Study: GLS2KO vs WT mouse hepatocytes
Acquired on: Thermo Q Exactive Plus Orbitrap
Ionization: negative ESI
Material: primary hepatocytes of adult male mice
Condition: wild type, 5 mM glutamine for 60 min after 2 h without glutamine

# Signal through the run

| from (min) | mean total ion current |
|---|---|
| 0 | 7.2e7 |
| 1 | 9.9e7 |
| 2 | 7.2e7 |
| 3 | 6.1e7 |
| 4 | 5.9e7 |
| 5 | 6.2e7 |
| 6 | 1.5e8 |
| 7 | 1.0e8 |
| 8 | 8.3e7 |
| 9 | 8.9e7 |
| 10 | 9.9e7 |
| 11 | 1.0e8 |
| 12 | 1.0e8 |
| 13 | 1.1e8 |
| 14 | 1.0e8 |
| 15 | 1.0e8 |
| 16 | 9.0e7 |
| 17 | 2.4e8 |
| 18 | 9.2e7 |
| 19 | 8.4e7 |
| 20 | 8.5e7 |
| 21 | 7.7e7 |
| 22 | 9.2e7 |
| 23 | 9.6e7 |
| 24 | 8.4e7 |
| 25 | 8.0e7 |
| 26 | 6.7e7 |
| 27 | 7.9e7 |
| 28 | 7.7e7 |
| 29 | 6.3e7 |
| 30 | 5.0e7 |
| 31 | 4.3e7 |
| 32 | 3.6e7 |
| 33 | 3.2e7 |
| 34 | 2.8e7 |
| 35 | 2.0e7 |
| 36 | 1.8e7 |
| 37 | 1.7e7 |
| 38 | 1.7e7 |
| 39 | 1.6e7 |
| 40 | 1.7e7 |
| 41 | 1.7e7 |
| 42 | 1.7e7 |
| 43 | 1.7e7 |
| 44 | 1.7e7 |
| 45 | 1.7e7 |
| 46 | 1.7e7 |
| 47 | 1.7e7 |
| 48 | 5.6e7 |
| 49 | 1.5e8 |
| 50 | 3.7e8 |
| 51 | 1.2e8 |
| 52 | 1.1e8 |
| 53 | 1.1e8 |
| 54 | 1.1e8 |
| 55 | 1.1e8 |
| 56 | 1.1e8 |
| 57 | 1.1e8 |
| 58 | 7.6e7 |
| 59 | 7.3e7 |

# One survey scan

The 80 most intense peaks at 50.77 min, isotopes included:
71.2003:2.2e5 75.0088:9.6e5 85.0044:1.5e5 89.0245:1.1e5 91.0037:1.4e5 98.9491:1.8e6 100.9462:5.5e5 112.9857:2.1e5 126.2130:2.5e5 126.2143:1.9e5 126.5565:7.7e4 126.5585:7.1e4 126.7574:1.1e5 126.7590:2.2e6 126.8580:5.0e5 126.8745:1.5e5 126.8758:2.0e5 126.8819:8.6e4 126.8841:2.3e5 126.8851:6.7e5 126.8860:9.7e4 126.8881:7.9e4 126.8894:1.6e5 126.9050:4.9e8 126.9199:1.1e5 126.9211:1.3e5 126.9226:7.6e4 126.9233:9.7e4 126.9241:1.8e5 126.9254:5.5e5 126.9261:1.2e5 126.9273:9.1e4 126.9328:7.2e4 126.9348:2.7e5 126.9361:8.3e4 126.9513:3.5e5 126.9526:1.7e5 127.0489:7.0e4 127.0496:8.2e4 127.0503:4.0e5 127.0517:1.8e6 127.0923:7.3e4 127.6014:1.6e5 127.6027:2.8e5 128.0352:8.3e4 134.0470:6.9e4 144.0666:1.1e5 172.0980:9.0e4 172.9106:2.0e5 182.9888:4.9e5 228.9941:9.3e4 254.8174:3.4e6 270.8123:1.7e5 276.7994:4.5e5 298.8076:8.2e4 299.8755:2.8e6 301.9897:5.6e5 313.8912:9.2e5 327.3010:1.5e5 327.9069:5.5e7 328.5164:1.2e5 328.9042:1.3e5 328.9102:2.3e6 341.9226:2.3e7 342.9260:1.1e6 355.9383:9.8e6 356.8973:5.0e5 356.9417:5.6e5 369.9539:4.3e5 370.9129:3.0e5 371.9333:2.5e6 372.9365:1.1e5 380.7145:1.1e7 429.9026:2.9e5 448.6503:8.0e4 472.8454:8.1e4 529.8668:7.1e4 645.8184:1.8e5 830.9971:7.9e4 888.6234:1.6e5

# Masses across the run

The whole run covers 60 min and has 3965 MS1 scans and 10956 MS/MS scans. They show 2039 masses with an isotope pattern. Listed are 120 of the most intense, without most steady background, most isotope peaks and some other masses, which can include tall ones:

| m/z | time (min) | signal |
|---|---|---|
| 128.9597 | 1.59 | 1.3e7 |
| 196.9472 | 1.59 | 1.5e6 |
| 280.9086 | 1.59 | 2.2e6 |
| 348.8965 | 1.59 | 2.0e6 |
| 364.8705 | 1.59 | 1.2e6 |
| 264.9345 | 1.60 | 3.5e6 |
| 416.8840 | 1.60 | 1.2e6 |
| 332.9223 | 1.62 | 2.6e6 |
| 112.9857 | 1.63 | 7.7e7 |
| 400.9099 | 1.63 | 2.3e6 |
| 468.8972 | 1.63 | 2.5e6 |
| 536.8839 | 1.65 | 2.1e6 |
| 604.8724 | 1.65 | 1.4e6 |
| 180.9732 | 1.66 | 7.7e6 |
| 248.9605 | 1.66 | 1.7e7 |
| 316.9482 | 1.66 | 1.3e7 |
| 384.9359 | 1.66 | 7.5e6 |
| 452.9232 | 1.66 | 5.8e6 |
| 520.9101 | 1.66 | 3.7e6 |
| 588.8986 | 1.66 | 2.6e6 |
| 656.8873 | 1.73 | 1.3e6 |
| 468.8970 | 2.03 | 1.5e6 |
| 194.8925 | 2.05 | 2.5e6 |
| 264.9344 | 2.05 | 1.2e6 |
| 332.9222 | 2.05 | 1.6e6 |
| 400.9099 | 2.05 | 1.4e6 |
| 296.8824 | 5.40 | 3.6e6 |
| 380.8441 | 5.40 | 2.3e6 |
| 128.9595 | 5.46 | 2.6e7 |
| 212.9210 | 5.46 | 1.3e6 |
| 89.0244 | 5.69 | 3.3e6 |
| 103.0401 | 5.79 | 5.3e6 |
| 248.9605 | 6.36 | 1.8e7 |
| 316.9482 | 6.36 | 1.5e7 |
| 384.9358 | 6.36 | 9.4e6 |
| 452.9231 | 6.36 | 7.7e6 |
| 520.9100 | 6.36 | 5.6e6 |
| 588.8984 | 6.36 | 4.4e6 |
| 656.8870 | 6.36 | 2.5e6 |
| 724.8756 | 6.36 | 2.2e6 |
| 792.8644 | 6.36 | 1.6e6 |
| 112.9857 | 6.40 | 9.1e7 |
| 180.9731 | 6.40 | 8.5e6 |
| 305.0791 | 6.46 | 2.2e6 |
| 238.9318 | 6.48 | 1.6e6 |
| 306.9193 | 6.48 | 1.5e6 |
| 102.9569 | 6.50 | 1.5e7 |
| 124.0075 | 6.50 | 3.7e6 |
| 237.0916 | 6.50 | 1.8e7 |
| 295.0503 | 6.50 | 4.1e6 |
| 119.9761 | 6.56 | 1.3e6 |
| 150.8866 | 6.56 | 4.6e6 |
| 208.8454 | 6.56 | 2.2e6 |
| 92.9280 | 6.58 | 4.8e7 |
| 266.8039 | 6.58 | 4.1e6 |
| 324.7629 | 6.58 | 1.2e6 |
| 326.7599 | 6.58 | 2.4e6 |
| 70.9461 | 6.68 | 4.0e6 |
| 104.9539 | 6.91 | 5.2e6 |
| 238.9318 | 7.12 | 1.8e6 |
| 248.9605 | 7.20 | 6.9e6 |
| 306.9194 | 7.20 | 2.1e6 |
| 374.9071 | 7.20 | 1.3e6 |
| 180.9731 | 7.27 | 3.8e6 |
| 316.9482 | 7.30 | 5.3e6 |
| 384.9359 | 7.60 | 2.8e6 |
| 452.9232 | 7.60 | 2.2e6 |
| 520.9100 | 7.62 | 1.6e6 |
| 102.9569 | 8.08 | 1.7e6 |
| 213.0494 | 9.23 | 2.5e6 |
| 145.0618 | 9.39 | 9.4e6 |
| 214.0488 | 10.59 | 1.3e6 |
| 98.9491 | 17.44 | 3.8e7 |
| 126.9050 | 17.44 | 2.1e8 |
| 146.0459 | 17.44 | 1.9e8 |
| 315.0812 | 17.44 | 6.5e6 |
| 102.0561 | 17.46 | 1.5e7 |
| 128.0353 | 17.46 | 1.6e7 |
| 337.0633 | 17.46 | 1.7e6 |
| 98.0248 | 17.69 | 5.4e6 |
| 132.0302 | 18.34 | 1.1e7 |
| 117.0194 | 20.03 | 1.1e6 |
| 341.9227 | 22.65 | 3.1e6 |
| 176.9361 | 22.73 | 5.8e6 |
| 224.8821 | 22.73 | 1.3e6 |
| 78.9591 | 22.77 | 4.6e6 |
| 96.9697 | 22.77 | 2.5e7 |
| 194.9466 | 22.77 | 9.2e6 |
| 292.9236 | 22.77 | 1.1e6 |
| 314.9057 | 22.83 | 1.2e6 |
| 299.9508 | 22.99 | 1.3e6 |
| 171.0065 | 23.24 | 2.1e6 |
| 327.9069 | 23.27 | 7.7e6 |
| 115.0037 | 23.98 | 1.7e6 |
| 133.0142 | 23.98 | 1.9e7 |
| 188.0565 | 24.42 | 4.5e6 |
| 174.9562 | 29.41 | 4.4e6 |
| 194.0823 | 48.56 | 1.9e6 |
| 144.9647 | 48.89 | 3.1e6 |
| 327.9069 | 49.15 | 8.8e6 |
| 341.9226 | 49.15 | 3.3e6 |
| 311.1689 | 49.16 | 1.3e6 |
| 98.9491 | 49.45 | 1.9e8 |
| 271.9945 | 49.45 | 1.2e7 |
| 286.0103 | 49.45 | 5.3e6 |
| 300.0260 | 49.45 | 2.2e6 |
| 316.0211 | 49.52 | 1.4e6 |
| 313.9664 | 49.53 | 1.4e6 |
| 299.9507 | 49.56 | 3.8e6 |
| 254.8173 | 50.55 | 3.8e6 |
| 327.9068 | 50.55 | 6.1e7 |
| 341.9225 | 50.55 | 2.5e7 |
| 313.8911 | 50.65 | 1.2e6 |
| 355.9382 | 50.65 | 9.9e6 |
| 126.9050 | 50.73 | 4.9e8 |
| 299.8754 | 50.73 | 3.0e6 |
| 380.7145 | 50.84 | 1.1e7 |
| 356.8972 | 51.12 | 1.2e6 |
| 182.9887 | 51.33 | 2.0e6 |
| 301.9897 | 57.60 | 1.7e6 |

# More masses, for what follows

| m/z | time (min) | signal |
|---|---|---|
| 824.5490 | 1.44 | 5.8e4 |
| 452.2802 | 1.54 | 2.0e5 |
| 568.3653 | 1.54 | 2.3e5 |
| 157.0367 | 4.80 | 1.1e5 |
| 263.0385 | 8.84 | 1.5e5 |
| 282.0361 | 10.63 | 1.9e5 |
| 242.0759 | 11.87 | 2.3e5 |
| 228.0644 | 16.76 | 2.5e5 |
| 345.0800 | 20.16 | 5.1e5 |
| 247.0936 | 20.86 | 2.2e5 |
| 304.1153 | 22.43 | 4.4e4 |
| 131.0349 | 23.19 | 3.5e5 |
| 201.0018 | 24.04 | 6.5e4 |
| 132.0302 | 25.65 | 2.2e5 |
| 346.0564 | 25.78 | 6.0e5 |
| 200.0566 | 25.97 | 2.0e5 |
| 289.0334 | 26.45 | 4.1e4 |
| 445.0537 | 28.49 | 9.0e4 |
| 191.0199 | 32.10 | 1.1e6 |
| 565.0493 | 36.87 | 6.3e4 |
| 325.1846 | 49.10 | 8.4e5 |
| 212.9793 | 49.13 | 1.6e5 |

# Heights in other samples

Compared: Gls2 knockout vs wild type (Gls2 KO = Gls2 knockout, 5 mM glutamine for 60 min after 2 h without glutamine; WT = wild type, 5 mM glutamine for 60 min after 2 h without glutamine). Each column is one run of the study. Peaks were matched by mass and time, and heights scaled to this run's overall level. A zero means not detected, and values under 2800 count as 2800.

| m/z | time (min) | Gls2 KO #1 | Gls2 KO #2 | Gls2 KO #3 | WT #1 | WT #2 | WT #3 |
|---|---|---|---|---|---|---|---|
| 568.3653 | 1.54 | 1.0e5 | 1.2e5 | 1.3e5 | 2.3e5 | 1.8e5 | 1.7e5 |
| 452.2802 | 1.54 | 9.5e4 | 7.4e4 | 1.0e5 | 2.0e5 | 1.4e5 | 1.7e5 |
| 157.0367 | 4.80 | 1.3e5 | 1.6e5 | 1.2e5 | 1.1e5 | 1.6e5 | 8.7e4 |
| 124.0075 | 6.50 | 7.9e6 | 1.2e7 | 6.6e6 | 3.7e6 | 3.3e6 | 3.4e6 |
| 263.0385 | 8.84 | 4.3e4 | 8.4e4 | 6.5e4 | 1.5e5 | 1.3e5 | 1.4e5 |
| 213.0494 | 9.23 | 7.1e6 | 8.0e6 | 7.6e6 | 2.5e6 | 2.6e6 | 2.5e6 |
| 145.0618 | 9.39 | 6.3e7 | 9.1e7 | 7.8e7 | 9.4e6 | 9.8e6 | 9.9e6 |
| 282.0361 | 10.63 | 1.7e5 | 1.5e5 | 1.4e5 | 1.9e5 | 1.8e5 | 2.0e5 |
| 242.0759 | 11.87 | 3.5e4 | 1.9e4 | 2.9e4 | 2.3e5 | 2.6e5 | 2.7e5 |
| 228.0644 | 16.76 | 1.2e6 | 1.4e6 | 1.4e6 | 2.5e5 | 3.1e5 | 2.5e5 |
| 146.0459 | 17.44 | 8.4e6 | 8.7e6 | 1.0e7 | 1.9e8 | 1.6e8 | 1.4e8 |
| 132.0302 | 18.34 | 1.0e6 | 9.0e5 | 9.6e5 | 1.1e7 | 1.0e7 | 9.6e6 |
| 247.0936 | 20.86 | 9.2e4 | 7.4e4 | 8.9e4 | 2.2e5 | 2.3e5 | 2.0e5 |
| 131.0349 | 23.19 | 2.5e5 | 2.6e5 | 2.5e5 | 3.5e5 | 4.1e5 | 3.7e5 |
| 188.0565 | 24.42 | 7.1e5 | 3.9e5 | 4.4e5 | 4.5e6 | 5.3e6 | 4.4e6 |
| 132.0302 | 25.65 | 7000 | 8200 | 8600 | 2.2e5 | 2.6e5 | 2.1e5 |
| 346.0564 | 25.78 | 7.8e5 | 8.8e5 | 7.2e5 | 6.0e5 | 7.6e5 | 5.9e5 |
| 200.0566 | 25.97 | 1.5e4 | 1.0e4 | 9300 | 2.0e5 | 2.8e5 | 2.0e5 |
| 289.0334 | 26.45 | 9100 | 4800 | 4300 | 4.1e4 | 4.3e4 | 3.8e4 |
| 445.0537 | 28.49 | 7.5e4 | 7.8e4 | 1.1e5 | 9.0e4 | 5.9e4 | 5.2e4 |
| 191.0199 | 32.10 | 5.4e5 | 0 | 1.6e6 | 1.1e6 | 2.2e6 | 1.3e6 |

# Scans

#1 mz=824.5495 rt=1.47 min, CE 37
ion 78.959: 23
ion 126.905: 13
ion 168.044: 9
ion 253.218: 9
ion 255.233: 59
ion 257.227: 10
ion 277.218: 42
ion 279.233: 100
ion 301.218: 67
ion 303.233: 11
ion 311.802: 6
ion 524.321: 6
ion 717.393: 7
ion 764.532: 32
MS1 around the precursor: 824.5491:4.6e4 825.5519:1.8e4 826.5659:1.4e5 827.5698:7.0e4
[M+HCOO]- of PC 36:5, C44H78NO8P.
Annotated peaks: 303.233 C20H31O2-; 301.218 C20H29O2-; 279.233 C18H31O2-; 277.218 C18H29O2-; 255.233 C16H31O2-; 253.218 C16H29O2-; 168.044 C4H11NO4P-; 78.959 O3P-

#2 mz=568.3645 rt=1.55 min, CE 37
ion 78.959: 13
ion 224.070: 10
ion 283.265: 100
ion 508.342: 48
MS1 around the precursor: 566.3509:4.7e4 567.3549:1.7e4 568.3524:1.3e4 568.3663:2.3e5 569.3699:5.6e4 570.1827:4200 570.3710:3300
Lipid: LPC 18:0 (C26H54NO7P, [M+HCOO]-). Branching and the place of the chain on the backbone are not determined.
Annotated peaks: 508.342 C25H51NO7P-; 283.265 C18H35O2-; 224.070 C7H15NO5P-; 78.959 O3P-

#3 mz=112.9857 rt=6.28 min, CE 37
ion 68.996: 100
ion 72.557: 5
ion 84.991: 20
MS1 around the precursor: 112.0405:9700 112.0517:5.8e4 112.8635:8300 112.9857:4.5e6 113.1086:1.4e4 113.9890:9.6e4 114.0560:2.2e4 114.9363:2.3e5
Tentatively Trifluoroacetic acid, O=C(O)C(F)(F)F or a related isomer (C2HF3O2, [M-H]-).
Chance of each structure for C2HF3O2 [M-H]-: Trifluoroacetic acid, O=C(O)C(F)(F)F, p=0.48; none of these, p=0.52
Annotated peaks: 84.991 CF3O-; 68.996 CF3-

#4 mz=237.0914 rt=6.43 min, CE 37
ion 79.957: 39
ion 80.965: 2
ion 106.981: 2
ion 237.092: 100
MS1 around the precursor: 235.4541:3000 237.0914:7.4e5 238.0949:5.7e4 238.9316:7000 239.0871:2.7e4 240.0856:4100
C8H18N2O4S, seen as [M-H]-; assigned to 4-(2-Hydroxyethyl)-1-piperazineethanesulfonic acid, O=S(=O)(O)CCN1CCN(CCO)CC1. Likely class: Diazinanes.
Chance of each structure for C8H18N2O4S [M-H]-: 4-(2-Hydroxyethyl)-1-piperazineethanesulfonic acid, O=S(=O)(O)CCN1CCN(CCO)CC1, p=0.94; none of these, p=0.06
Annotated peaks: 237.092 C8H17N2O4S- (precursor); 106.981 C2H3O3S-; 80.965 HO3S-

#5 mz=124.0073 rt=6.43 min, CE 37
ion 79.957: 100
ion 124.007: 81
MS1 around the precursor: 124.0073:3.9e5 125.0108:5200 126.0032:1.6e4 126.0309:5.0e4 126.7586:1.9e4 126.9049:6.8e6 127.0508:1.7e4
C2H7NO3S, seen as [M-H]-; assigned to Taurine, NCCS(=O)(=O)O. Likely class: Organic sulfonic acids and derivatives.
Chance of each structure for C2H7NO3S [M-H]-: Taurine, NCCS(=O)(=O)O, p=0.97; none of these, p=0.03

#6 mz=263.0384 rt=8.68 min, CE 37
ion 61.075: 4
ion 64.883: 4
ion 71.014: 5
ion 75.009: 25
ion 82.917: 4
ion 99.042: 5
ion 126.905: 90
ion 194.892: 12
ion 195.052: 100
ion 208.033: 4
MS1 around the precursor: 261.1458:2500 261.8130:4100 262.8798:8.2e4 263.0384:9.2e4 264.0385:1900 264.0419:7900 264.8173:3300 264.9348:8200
Tentatively Gluconic acid, O=C(O)C(O)C(O)C(O)C(O)CO or a related isomer (C6H12O7, [M-H+HCOONa]-). This ion alone may not settle the call.
Annotated peaks: 195.052 C6H11O7-; 75.009 C2H3O3-; 71.014 C3H3O2-

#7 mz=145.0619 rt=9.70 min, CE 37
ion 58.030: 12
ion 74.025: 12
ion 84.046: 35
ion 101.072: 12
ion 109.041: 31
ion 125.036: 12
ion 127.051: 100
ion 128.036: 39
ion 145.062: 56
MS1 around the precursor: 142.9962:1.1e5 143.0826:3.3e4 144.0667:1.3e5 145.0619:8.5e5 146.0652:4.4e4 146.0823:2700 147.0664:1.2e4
[M-H]-, C5H10N2O3, N=C(O)CCC(N)C(=O)O, Glutamine [level 2] The isomer Ala-gly (CC(N)C(=O)NCC(=O)O) fits about as well. Compound class: Organic acids and derivatives / Carboxylic acids and derivatives.
Annotated peaks: 145.062 C5H9N2O3- (precursor); 128.036 C5H6NO3-; 127.051 C5H7N2O2-; 109.041 C5H5N2O-; 101.072 C4H9N2O-; 84.046 C4H6NO-; 74.025 C2H4NO2-; 58.030 C2H4NO-

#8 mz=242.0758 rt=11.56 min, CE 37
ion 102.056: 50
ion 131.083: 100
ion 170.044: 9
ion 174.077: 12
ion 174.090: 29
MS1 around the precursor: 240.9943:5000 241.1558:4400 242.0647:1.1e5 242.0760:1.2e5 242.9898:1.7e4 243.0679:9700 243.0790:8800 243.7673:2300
Likely formula C6H13N3O3 ([M-H+HCOONa]-, ion C7H13N3NaO5-). This ion alone may not settle the call.
Annotated peaks: 174.077 C7H12NO4-; 170.044 C5H9NNaO4-; 131.083 C5H11N2O2-; 102.056 C4H8NO2-

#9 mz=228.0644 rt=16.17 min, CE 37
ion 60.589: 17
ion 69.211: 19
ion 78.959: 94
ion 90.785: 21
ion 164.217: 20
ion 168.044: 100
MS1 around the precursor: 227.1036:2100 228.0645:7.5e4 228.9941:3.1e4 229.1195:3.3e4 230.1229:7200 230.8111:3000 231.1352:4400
[M+HCOO]- of C5H14NO4P, probably Phosphocholine, C[N+](C)(C)CCOP(=O)([O-])O.
Chance of each structure: Phosphocholine, C[N+](C)(C)CCOP(=O)([O-])O as [M+HCOO]-, p=0.88; Demanyl phosphate, CN(C)CCOP(=O)(O)O as [M+CH3COO]-, p=0.03; none of these, p=0.09
Annotated peaks: 168.044 C4H11NO4P- (*[N+](C)(C)CCOP(=O)([O-])O); 78.959 O3P- metaphosphate

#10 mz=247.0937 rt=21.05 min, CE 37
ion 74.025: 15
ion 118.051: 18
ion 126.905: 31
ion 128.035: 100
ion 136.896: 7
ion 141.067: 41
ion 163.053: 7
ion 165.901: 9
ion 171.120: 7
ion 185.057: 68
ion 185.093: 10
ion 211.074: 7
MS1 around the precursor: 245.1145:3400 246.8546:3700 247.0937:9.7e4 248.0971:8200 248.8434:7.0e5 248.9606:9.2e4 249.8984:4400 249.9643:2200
Tentatively gamma-glutamylthreonine, CC(O)C(NC(=O)CCC(N)C(=O)O)C(=O)O or a related isomer (C9H16N2O6, [M-H]-).
Chance of each structure for C9H16N2O6 [M-H]-: gamma-glutamylthreonine, CC(O)C(NC(=O)CCC(N)C(=O)O)C(=O)O, p=0.42; Glu-Thr, CC(O)C(NC(=O)C(N)CCC(=O)O)C(=O)O, p=0.05; none of these, p=0.53
Annotated peaks: 185.093 C8H13N2O3-; 185.057 C7H9N2O4-; 141.067 C6H9N2O2-; 128.035 C5H6NO3-; 118.051 C4H8NO3-; 74.025 C2H4NO2-

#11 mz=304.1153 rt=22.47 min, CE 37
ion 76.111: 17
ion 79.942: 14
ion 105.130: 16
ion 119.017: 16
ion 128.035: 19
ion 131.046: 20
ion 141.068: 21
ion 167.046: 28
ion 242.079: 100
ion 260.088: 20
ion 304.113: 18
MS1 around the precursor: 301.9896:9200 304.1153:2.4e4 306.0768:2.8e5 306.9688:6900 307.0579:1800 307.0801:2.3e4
Tentatively Glu-Thr-Gly, CC(O)C(NC(=O)C(N)CCC(=O)O)C(=O)NCC(=O)O or a related isomer (C11H19N3O7, [M-H]-).
Chance of each structure for C11H19N3O7 [M-H]-: Glu-Thr-Gly, CC(O)C(NC(=O)C(N)CCC(=O)O)C(=O)NCC(=O)O, p=0.42; Glu-Gly-Thr, CC(O)C(NC(=O)CNC(=O)C(N)CCC(=O)O)C(=O)O, p=0.13; none of these, p=0.45
Annotated peaks: 304.113 C11H18N3O7- (precursor); 242.079 C9H12N3O5-; 167.046 C7H7N2O3-; 141.068 C6H9N2O2-; 131.046 C4H7N2O3-; 128.035 C5H6NO3-

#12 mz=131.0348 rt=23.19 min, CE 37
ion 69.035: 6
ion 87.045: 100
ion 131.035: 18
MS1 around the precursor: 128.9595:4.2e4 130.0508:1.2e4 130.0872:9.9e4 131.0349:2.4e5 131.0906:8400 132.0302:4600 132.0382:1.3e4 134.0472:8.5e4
[M-H]- of C5H8O4; best candidate, uncertain: Glutaric acid, O=C(O)CCCC(=O)O.
Chance of each structure for C5H8O4 [M-H]-: Glutaric acid, O=C(O)CCCC(=O)O, p=0.64; Methylsuccinic acid, CC(CC(=O)O)C(=O)O, p=0.04; 2-hydroxy-2-methyl-3-oxobutanoic acid, CC(=O)C(C)(O)C(=O)O, p=0.03; none of these, p=0.29
Annotated peaks: 131.035 C5H7O4- (precursor); 87.045 C4H7O2-; 69.035 C4H5O-

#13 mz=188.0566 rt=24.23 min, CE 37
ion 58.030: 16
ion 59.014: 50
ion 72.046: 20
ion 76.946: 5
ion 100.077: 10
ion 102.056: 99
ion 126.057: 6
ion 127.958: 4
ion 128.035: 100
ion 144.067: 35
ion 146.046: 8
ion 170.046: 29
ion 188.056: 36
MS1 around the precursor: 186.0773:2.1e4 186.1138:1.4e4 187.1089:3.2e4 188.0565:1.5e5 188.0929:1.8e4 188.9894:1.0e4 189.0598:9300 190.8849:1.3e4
[M-H]-, C7H11NO5, CC(=O)NC(CCC(=O)O)C(=O)O, N-acetyl-dl-glutamic acid [level 2] Isomers are not excluded.
Annotated peaks: 188.056 C7H10NO5- (precursor); 170.046 C7H8NO4-; 146.046 C5H8NO4-; 144.067 C6H10NO3-; 128.035 C5H6NO3- (*CC(NC(C)=O)C(=O)O); 126.057 C6H8NO2-; 102.056 C4H8NO2-; 100.077 C5H10NO-; 59.014 C2H3O2- acetate or sugar cross-ring ion; 58.030 C2H4NO-

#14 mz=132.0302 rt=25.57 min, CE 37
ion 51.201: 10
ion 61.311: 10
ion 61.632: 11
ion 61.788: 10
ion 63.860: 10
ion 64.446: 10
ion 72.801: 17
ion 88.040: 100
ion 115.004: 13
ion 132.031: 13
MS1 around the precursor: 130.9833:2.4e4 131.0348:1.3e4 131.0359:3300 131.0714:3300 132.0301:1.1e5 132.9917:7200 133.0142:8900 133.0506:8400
[M-H]- of C4H7NO4; probably Aspartic acid, NC(CC(=O)O)C(=O)O or a near isomer. Likely class: Carboxylic acids and derivatives.
Chance of each structure for C4H7NO4 [M-H]-: Aspartic acid, NC(CC(=O)O)C(=O)O, p=0.48; none of these, p=0.52
Annotated peaks: 132.031 C4H6NO4- (precursor); 115.004 C4H3O4-; 88.040 C3H6NO2-

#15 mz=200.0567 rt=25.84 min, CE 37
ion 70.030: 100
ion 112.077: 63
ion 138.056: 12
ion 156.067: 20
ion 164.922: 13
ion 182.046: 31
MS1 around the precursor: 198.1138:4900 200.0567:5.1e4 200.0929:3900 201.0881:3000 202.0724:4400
Likely formula C8H11NO5 ([M-H]-, ion C8H10NO5-). Likely class: Carboxylic acids and derivatives.
Chance of each structure for C8H11NO5 [M-H]-: 2-(prop-2-enoylamino)pentanedioic acid, C=CC(=O)NC(CCC(=O)O)C(=O)O, p=0.35; 4-(3-carboxypropylamino)-4-oxobut-2-enoic acid, O=C(O)C=CC(=O)NCCCC(=O)O, p=0.04; none of these, p=0.61
Annotated peaks: 182.046 C8H8NO4-; 156.067 C7H10NO3-; 138.056 C7H8NO2-; 112.077 C6H10NO-; 70.030 C3H4NO-

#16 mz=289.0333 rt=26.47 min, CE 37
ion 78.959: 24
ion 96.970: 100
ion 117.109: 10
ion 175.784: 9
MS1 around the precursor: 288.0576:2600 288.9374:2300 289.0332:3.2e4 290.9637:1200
Likely formula C7H15O10P ([M-H]-, ion C7H14O10P-).
Chance of each structure: glycero-manno-heptose 7-phosphate, O=P(O)(O)OCC(O)C1OC(O)C(O)C(O)C1O as [M-H]-, p=0.34; COC(C(O)C(=O)OP(=O)(O)O)C(O)C(O)CO as [M-H]-, p=0.07; Sedoheptulose 7-phosphate, O=C(CO)C(O)C(O)C(O)C(O)COP(=O)(O)O as [M-H]-, p=0.06; O=P(O)(O)OCC1OC(O)(CO)C(O)C(O)C1O as [M-H]-, p=0.06; Ribulose 5-phosphate, O=C(CO)C(O)C(O)COP(=O)(O)O as [M+CH3COO]-, p=0.05; none of these, p=0.42
Annotated peaks: 96.970 H2O4P-; 78.959 O3P-

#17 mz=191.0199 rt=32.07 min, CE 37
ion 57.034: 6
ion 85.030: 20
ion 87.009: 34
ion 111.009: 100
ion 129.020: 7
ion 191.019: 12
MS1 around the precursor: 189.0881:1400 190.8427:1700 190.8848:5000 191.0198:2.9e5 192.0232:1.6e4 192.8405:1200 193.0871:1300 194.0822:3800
[M-H]-, C6H8O7, O=C(O)CC(O)(CC(=O)O)C(=O)O, Citric acid [level 2].
Annotated peaks: 191.019 C6H7O7- (precursor); 129.020 C5H5O4-; 111.009 C5H3O3-; 87.009 C3H3O3-; 85.030 C4H5O2-; 57.034 C3H5O-

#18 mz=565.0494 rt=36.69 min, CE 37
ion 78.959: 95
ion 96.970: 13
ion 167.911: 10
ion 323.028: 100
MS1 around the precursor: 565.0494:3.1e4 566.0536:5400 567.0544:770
[M-H]- of C15H24N2O17P2; probably Uridine diphosphate glucose, O=c1nc(O)ccn1C1OC(COP(=O)(O)OP(=O)(O)OC2OC(CO)C(O)C(O)C2O)C(O)C1O or a near isomer. Likely class: Pyrimidine nucleotides.
Annotated peaks: 323.028 C9H12N2O9P-; 96.970 H2O4P-; 78.959 O3P-

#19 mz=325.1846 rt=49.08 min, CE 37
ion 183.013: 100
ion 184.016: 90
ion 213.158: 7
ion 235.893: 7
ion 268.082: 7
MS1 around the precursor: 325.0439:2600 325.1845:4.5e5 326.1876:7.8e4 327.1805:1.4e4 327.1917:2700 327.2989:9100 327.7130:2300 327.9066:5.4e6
[M-H]- of C18H30O3S; probably Dodecylbenzenesulfonic acid, CCCCCCCCCCCCc1ccc(S(=O)(=O)O)cc1 or a near isomer. Likely class: Benzene and substituted derivatives.
Chance of each structure for C18H30O3S [M-H]-: Dodecylbenzenesulfonic acid, CCCCCCCCCCCCc1ccc(S(=O)(=O)O)cc1, p=0.48; 4-dodecan-3-ylbenzenesulfonic acid, CCCCCCCCCC(CC)c1ccc(S(=O)(=O)O)cc1, p=0.08; 4-dodecan-2-ylbenzenesulfonic acid, CCCCCCCCCCC(C)c1ccc(S(=O)(=O)O)cc1, p=0.05; none of these, p=0.39
Annotated peaks: 183.013 C8H7O3S-

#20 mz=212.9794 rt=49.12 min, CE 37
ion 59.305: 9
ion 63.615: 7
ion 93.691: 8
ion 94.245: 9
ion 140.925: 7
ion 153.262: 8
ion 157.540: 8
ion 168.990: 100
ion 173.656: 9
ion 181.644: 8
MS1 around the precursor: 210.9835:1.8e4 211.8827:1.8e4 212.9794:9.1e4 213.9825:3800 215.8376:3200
[M-H]- of C4HF7O2, probably PFBA, O=C(O)C(F)(F)C(F)(F)C(F)(F)F. Likely class: Alkyl halides. A better scan would help confirm this.
Chance of each structure for C4HF7O2 [M-H]-: PFBA, O=C(O)C(F)(F)C(F)(F)C(F)(F)F, p=0.84; 2,3,3,3-tetrafluoro-2-(trifluoromethyl)propanoic acid, O=C(O)C(F)(C(F)(F)F)C(F)(F)F, p=0.04; none of these, p=0.12
Annotated peaks: 168.990 C3F7-

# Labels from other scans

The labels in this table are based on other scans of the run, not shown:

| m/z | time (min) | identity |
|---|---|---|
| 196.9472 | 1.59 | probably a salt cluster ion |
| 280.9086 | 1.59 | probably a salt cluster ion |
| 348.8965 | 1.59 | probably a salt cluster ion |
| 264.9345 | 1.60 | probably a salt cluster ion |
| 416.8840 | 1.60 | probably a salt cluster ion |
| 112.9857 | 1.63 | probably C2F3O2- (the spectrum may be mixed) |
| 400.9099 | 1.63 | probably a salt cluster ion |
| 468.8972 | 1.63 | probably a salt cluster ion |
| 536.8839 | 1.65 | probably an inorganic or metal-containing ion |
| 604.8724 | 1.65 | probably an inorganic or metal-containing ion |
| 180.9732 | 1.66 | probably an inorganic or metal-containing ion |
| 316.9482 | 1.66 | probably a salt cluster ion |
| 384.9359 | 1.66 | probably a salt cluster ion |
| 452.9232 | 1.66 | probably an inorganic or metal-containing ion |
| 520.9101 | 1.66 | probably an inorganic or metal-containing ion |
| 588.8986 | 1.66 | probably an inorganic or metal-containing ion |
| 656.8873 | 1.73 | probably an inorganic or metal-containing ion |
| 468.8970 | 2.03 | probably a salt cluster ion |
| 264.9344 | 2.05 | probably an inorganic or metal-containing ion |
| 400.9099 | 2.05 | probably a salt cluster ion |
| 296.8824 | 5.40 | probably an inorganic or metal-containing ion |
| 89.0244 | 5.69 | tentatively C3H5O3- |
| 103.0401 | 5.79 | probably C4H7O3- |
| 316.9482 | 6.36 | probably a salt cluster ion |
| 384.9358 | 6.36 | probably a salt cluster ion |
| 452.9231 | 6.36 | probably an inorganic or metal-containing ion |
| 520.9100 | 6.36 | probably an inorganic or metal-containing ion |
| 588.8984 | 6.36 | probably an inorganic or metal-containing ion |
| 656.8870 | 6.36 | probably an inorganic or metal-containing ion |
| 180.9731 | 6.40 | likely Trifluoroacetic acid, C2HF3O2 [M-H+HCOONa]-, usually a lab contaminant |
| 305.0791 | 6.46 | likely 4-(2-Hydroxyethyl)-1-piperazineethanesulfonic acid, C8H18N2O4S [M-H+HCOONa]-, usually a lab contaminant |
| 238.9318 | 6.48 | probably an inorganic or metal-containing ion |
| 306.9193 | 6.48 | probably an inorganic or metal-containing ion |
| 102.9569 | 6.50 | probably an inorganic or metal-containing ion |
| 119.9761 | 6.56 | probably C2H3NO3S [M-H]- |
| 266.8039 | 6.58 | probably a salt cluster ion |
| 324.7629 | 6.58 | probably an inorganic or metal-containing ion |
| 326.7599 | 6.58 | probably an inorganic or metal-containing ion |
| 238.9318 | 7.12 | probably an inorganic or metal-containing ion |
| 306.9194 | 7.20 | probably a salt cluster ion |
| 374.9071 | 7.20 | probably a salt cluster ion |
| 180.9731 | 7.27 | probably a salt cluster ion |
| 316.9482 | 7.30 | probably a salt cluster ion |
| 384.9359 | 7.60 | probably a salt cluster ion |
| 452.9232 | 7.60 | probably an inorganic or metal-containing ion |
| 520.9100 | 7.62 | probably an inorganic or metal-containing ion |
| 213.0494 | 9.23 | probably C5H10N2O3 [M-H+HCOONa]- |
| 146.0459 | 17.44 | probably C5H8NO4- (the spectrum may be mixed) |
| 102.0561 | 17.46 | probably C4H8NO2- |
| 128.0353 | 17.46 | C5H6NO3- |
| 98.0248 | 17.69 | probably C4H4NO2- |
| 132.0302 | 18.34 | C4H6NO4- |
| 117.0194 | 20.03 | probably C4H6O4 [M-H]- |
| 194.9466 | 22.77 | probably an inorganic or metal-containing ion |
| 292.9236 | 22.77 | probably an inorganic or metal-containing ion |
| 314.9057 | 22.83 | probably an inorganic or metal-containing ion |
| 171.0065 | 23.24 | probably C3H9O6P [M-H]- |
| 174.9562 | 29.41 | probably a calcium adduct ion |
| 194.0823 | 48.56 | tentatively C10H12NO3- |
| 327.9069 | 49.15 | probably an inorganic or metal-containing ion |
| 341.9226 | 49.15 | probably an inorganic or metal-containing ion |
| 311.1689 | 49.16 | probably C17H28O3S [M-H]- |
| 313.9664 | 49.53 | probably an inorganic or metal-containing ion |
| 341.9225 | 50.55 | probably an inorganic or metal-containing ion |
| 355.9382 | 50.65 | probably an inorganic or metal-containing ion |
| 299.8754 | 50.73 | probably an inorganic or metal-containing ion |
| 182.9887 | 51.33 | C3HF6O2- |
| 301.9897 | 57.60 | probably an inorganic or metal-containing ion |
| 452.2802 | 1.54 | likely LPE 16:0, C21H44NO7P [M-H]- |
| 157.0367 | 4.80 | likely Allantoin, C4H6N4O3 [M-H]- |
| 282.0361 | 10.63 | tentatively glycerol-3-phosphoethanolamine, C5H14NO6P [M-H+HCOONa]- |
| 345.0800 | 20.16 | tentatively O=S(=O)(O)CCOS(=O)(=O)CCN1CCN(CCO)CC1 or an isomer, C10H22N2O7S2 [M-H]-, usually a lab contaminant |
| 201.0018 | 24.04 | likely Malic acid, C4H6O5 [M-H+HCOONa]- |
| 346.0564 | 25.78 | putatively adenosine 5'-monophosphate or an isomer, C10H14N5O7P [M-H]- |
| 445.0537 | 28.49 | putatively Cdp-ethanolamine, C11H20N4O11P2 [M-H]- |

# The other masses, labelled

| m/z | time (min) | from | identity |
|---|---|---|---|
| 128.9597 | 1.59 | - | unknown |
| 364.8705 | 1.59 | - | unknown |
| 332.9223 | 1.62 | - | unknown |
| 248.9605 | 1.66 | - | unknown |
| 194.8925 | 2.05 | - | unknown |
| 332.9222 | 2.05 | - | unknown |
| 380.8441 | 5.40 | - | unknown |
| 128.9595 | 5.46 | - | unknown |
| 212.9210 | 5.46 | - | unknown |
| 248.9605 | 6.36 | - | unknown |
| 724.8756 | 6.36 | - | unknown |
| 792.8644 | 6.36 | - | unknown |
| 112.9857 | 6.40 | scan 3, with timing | probably [M-H]- of the molecule that gives 180.9731 (likely Trifluoroacetic acid), usually a lab contaminant |
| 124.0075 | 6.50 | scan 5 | Taurine, C2H7NO3S [M-H]- |
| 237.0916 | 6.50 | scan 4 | 4-(2-Hydroxyethyl)-1-piperazineethanesulfonic acid, C8H18N2O4S [M-H]-, usually a lab contaminant |
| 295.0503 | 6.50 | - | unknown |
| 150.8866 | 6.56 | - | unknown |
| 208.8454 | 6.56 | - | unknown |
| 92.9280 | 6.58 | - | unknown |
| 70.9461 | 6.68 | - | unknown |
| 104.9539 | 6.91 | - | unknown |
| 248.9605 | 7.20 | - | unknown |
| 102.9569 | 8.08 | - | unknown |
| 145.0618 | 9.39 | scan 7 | putatively Glutamine or an isomer, C5H10N2O3 [M-H]- |
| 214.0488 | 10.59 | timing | probably [M-H]- of the molecule that gives 282.0361 (tentatively glycerol-3-phosphoethanolamine) |
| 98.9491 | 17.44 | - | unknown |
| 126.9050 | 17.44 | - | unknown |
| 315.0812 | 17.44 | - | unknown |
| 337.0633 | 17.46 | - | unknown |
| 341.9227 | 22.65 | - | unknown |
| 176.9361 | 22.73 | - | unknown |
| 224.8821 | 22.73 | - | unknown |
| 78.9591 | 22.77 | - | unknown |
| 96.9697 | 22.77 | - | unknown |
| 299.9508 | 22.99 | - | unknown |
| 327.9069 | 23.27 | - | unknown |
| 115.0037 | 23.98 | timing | probably [M-H-H2O]- of the molecule that gives 201.0018 (likely Malic acid) |
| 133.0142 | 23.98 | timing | probably [M-H]- of the molecule that gives 201.0018 (likely Malic acid) |
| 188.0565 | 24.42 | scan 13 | putatively N-acetyl-dl-glutamic acid, C7H11NO5 [M-H]- |
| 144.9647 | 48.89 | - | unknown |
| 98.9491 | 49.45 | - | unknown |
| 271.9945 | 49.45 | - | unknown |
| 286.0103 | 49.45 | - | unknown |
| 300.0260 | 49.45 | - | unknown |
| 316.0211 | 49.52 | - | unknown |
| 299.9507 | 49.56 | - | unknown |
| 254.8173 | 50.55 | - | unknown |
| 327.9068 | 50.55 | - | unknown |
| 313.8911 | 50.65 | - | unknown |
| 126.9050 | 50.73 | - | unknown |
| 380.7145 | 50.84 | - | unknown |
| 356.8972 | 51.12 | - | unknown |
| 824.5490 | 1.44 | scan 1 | PC 36:5, C44H78NO8P [M+HCOO]- |
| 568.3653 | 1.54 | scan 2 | LPC 18:0, C26H54NO7P [M+HCOO]- |
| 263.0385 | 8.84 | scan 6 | tentatively Gluconic acid or an isomer, C6H12O7 [M-H+HCOONa]- |
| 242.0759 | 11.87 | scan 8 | probably C6H13N3O3 [M-H+HCOONa]- |
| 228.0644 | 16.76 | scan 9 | likely Phosphocholine, C5H14NO4P [M+HCOO]- |
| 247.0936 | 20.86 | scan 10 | tentatively gamma-glutamylthreonine or an isomer, C9H16N2O6 [M-H]- |
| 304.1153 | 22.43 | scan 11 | tentatively Glu-Thr-Gly or an isomer, C11H19N3O7 [M-H]- |
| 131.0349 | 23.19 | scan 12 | tentatively Glutaric acid, C5H8O4 [M-H]- |
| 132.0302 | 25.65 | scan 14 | likely Aspartic acid or an isomer, C4H7NO4 [M-H]- |
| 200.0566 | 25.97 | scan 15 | probably C8H11NO5 [M-H]- |
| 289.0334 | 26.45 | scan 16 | probably C7H15O10P [M-H]- |
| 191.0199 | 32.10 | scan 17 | putatively Citric acid, C6H8O7 [M-H]- |
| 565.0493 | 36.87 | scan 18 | likely Uridine diphosphate glucose or an isomer, C15H24N2O17P2 [M-H]- |
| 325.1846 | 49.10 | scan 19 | likely Dodecylbenzenesulfonic acid or an isomer, C18H30O3S [M-H]-, usually a lab contaminant |
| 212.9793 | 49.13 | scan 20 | likely PFBA, C4HF7O2 [M-H]-, usually a lab contaminant |

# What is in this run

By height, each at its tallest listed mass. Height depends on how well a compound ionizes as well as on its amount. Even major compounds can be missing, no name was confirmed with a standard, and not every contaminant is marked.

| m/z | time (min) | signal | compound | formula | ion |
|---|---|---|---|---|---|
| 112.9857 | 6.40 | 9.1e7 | likely Trifluoroacetic acid, usually a lab contaminant | C2HF3O2 | probably [M-H]- |
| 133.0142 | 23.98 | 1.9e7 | likely Malic acid | C4H6O5 | probably [M-H]- |
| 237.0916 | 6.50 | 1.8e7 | 4-(2-Hydroxyethyl)-1-piperazineethanesulfonic acid, usually a lab contaminant | C8H18N2O4S | [M-H]- |
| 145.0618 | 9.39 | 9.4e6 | putatively Glutamine or an isomer | C5H10N2O3 | [M-H]- |
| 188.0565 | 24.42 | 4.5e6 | putatively N-acetyl-dl-glutamic acid | C7H11NO5 | [M-H]- |
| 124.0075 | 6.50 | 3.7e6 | Taurine | C2H7NO3S | [M-H]- |
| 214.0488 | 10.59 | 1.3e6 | tentatively glycerol-3-phosphoethanolamine | C5H14NO6P | probably [M-H]- |
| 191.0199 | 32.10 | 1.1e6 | putatively Citric acid | C6H8O7 | [M-H]- |
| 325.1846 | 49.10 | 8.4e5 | likely Dodecylbenzenesulfonic acid or an isomer, usually a lab contaminant | C18H30O3S | [M-H]- |
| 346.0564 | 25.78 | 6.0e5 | putatively adenosine 5'-monophosphate or an isomer | C10H14N5O7P | [M-H]- |
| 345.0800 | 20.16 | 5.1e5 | tentatively O=S(=O)(O)CCOS(=O)(=O)CCN1CCN(CCO)CC1 or an isomer, usually a lab contaminant | C10H22N2O7S2 | [M-H]- |
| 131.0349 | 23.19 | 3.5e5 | tentatively Glutaric acid | C5H8O4 | [M-H]- |
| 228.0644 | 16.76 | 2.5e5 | likely Phosphocholine | C5H14NO4P | [M+HCOO]- |
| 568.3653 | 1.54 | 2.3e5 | LPC 18:0 | C26H54NO7P | [M+HCOO]- |
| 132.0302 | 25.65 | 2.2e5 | likely Aspartic acid or an isomer | C4H7NO4 | [M-H]- |
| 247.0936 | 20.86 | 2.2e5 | tentatively gamma-glutamylthreonine or an isomer | C9H16N2O6 | [M-H]- |
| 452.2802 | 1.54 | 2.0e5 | likely LPE 16:0 | C21H44NO7P | [M-H]- |
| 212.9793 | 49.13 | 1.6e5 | likely PFBA, usually a lab contaminant | C4HF7O2 | [M-H]- |
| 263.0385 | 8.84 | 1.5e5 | tentatively Gluconic acid or an isomer | C6H12O7 | [M-H+HCOONa]- |
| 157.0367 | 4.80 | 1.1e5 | likely Allantoin | C4H6N4O3 | [M-H]- |
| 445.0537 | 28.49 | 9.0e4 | putatively Cdp-ethanolamine | C11H20N4O11P2 | [M-H]- |
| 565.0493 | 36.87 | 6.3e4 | likely Uridine diphosphate glucose or an isomer | C15H24N2O17P2 | [M-H]- |
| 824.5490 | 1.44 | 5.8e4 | PC 36:5 | C44H78NO8P | [M+HCOO]- |
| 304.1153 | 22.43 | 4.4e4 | tentatively Glu-Thr-Gly or an isomer | C11H19N3O7 | [M-H]- |

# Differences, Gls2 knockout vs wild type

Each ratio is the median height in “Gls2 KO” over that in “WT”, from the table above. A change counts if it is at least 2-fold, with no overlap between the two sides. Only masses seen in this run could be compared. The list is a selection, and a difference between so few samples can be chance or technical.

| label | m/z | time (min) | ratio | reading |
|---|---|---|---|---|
| putatively Glutamine or an isomer, C5H10N2O3 [M-H]- | 145.0618 | 9.39 | 8 | more in Gls2 KO |
| likely Phosphocholine, C5H14NO4P [M+HCOO]- | 228.0644 | 16.76 | 5.6 | more in Gls2 KO |
| probably C5H10N2O3 [M-H+HCOONa]- | 213.0494 | 9.23 | 3 | more in Gls2 KO |
| Taurine, C2H7NO3S [M-H]- | 124.0075 | 6.50 | 2.3 | more in Gls2 KO |
| putatively Cdp-ethanolamine, C11H20N4O11P2 [M-H]- | 445.0537 | 28.49 | 1.3 | not clearly different |
| putatively adenosine 5'-monophosphate or an isomer, C10H14N5O7P [M-H]- | 346.0564 | 25.78 | 1.3 | not clearly different |
| likely Allantoin, C4H6N4O3 [M-H]- | 157.0367 | 4.80 | 1.2 | not clearly different |
| tentatively glycerol-3-phosphoethanolamine, C5H14NO6P [M-H+HCOONa]- | 282.0361 | 10.63 | 0.79 | not clearly different |
| tentatively Glutaric acid, C5H8O4 [M-H]- | 131.0349 | 23.19 | 0.68 | not clearly different |
| LPC 18:0, C26H54NO7P [M+HCOO]- | 568.3653 | 1.54 | 0.667 | not clearly different |
| likely LPE 16:0, C21H44NO7P [M-H]- | 452.2802 | 1.54 | 0.56 | not clearly different |
| tentatively Gluconic acid or an isomer, C6H12O7 [M-H+HCOONa]- | 263.0385 | 8.84 | 0.46 | less in Gls2 KO |
| putatively Citric acid, C6H8O7 [M-H]- | 191.0199 | 32.10 | 0.42 | not clearly different |
| tentatively gamma-glutamylthreonine or an isomer, C9H16N2O6 [M-H]- | 247.0936 | 20.86 | 0.4 | less in Gls2 KO |
| probably C7H15O10P [M-H]- | 289.0334 | 26.45 | 0.12 | less in Gls2 KO |
| probably C6H13N3O3 [M-H+HCOONa]- | 242.0759 | 11.87 | 0.11 | less in Gls2 KO |
| putatively N-acetyl-dl-glutamic acid, C7H11NO5 [M-H]- | 188.0565 | 24.42 | 0.098 | less in Gls2 KO |
| C4H6NO4- | 132.0302 | 18.34 | 0.096 | less in Gls2 KO |
| probably C5H8NO4- (the spectrum may be mixed) | 146.0459 | 17.44 | 0.054 | less in Gls2 KO |
| probably C8H11NO5 [M-H]- | 200.0566 | 25.97 | 0.05 | less in Gls2 KO |
| likely Aspartic acid or an isomer, C4H7NO4 [M-H]- | 132.0302 | 25.65 | 0.037 | less in Gls2 KO |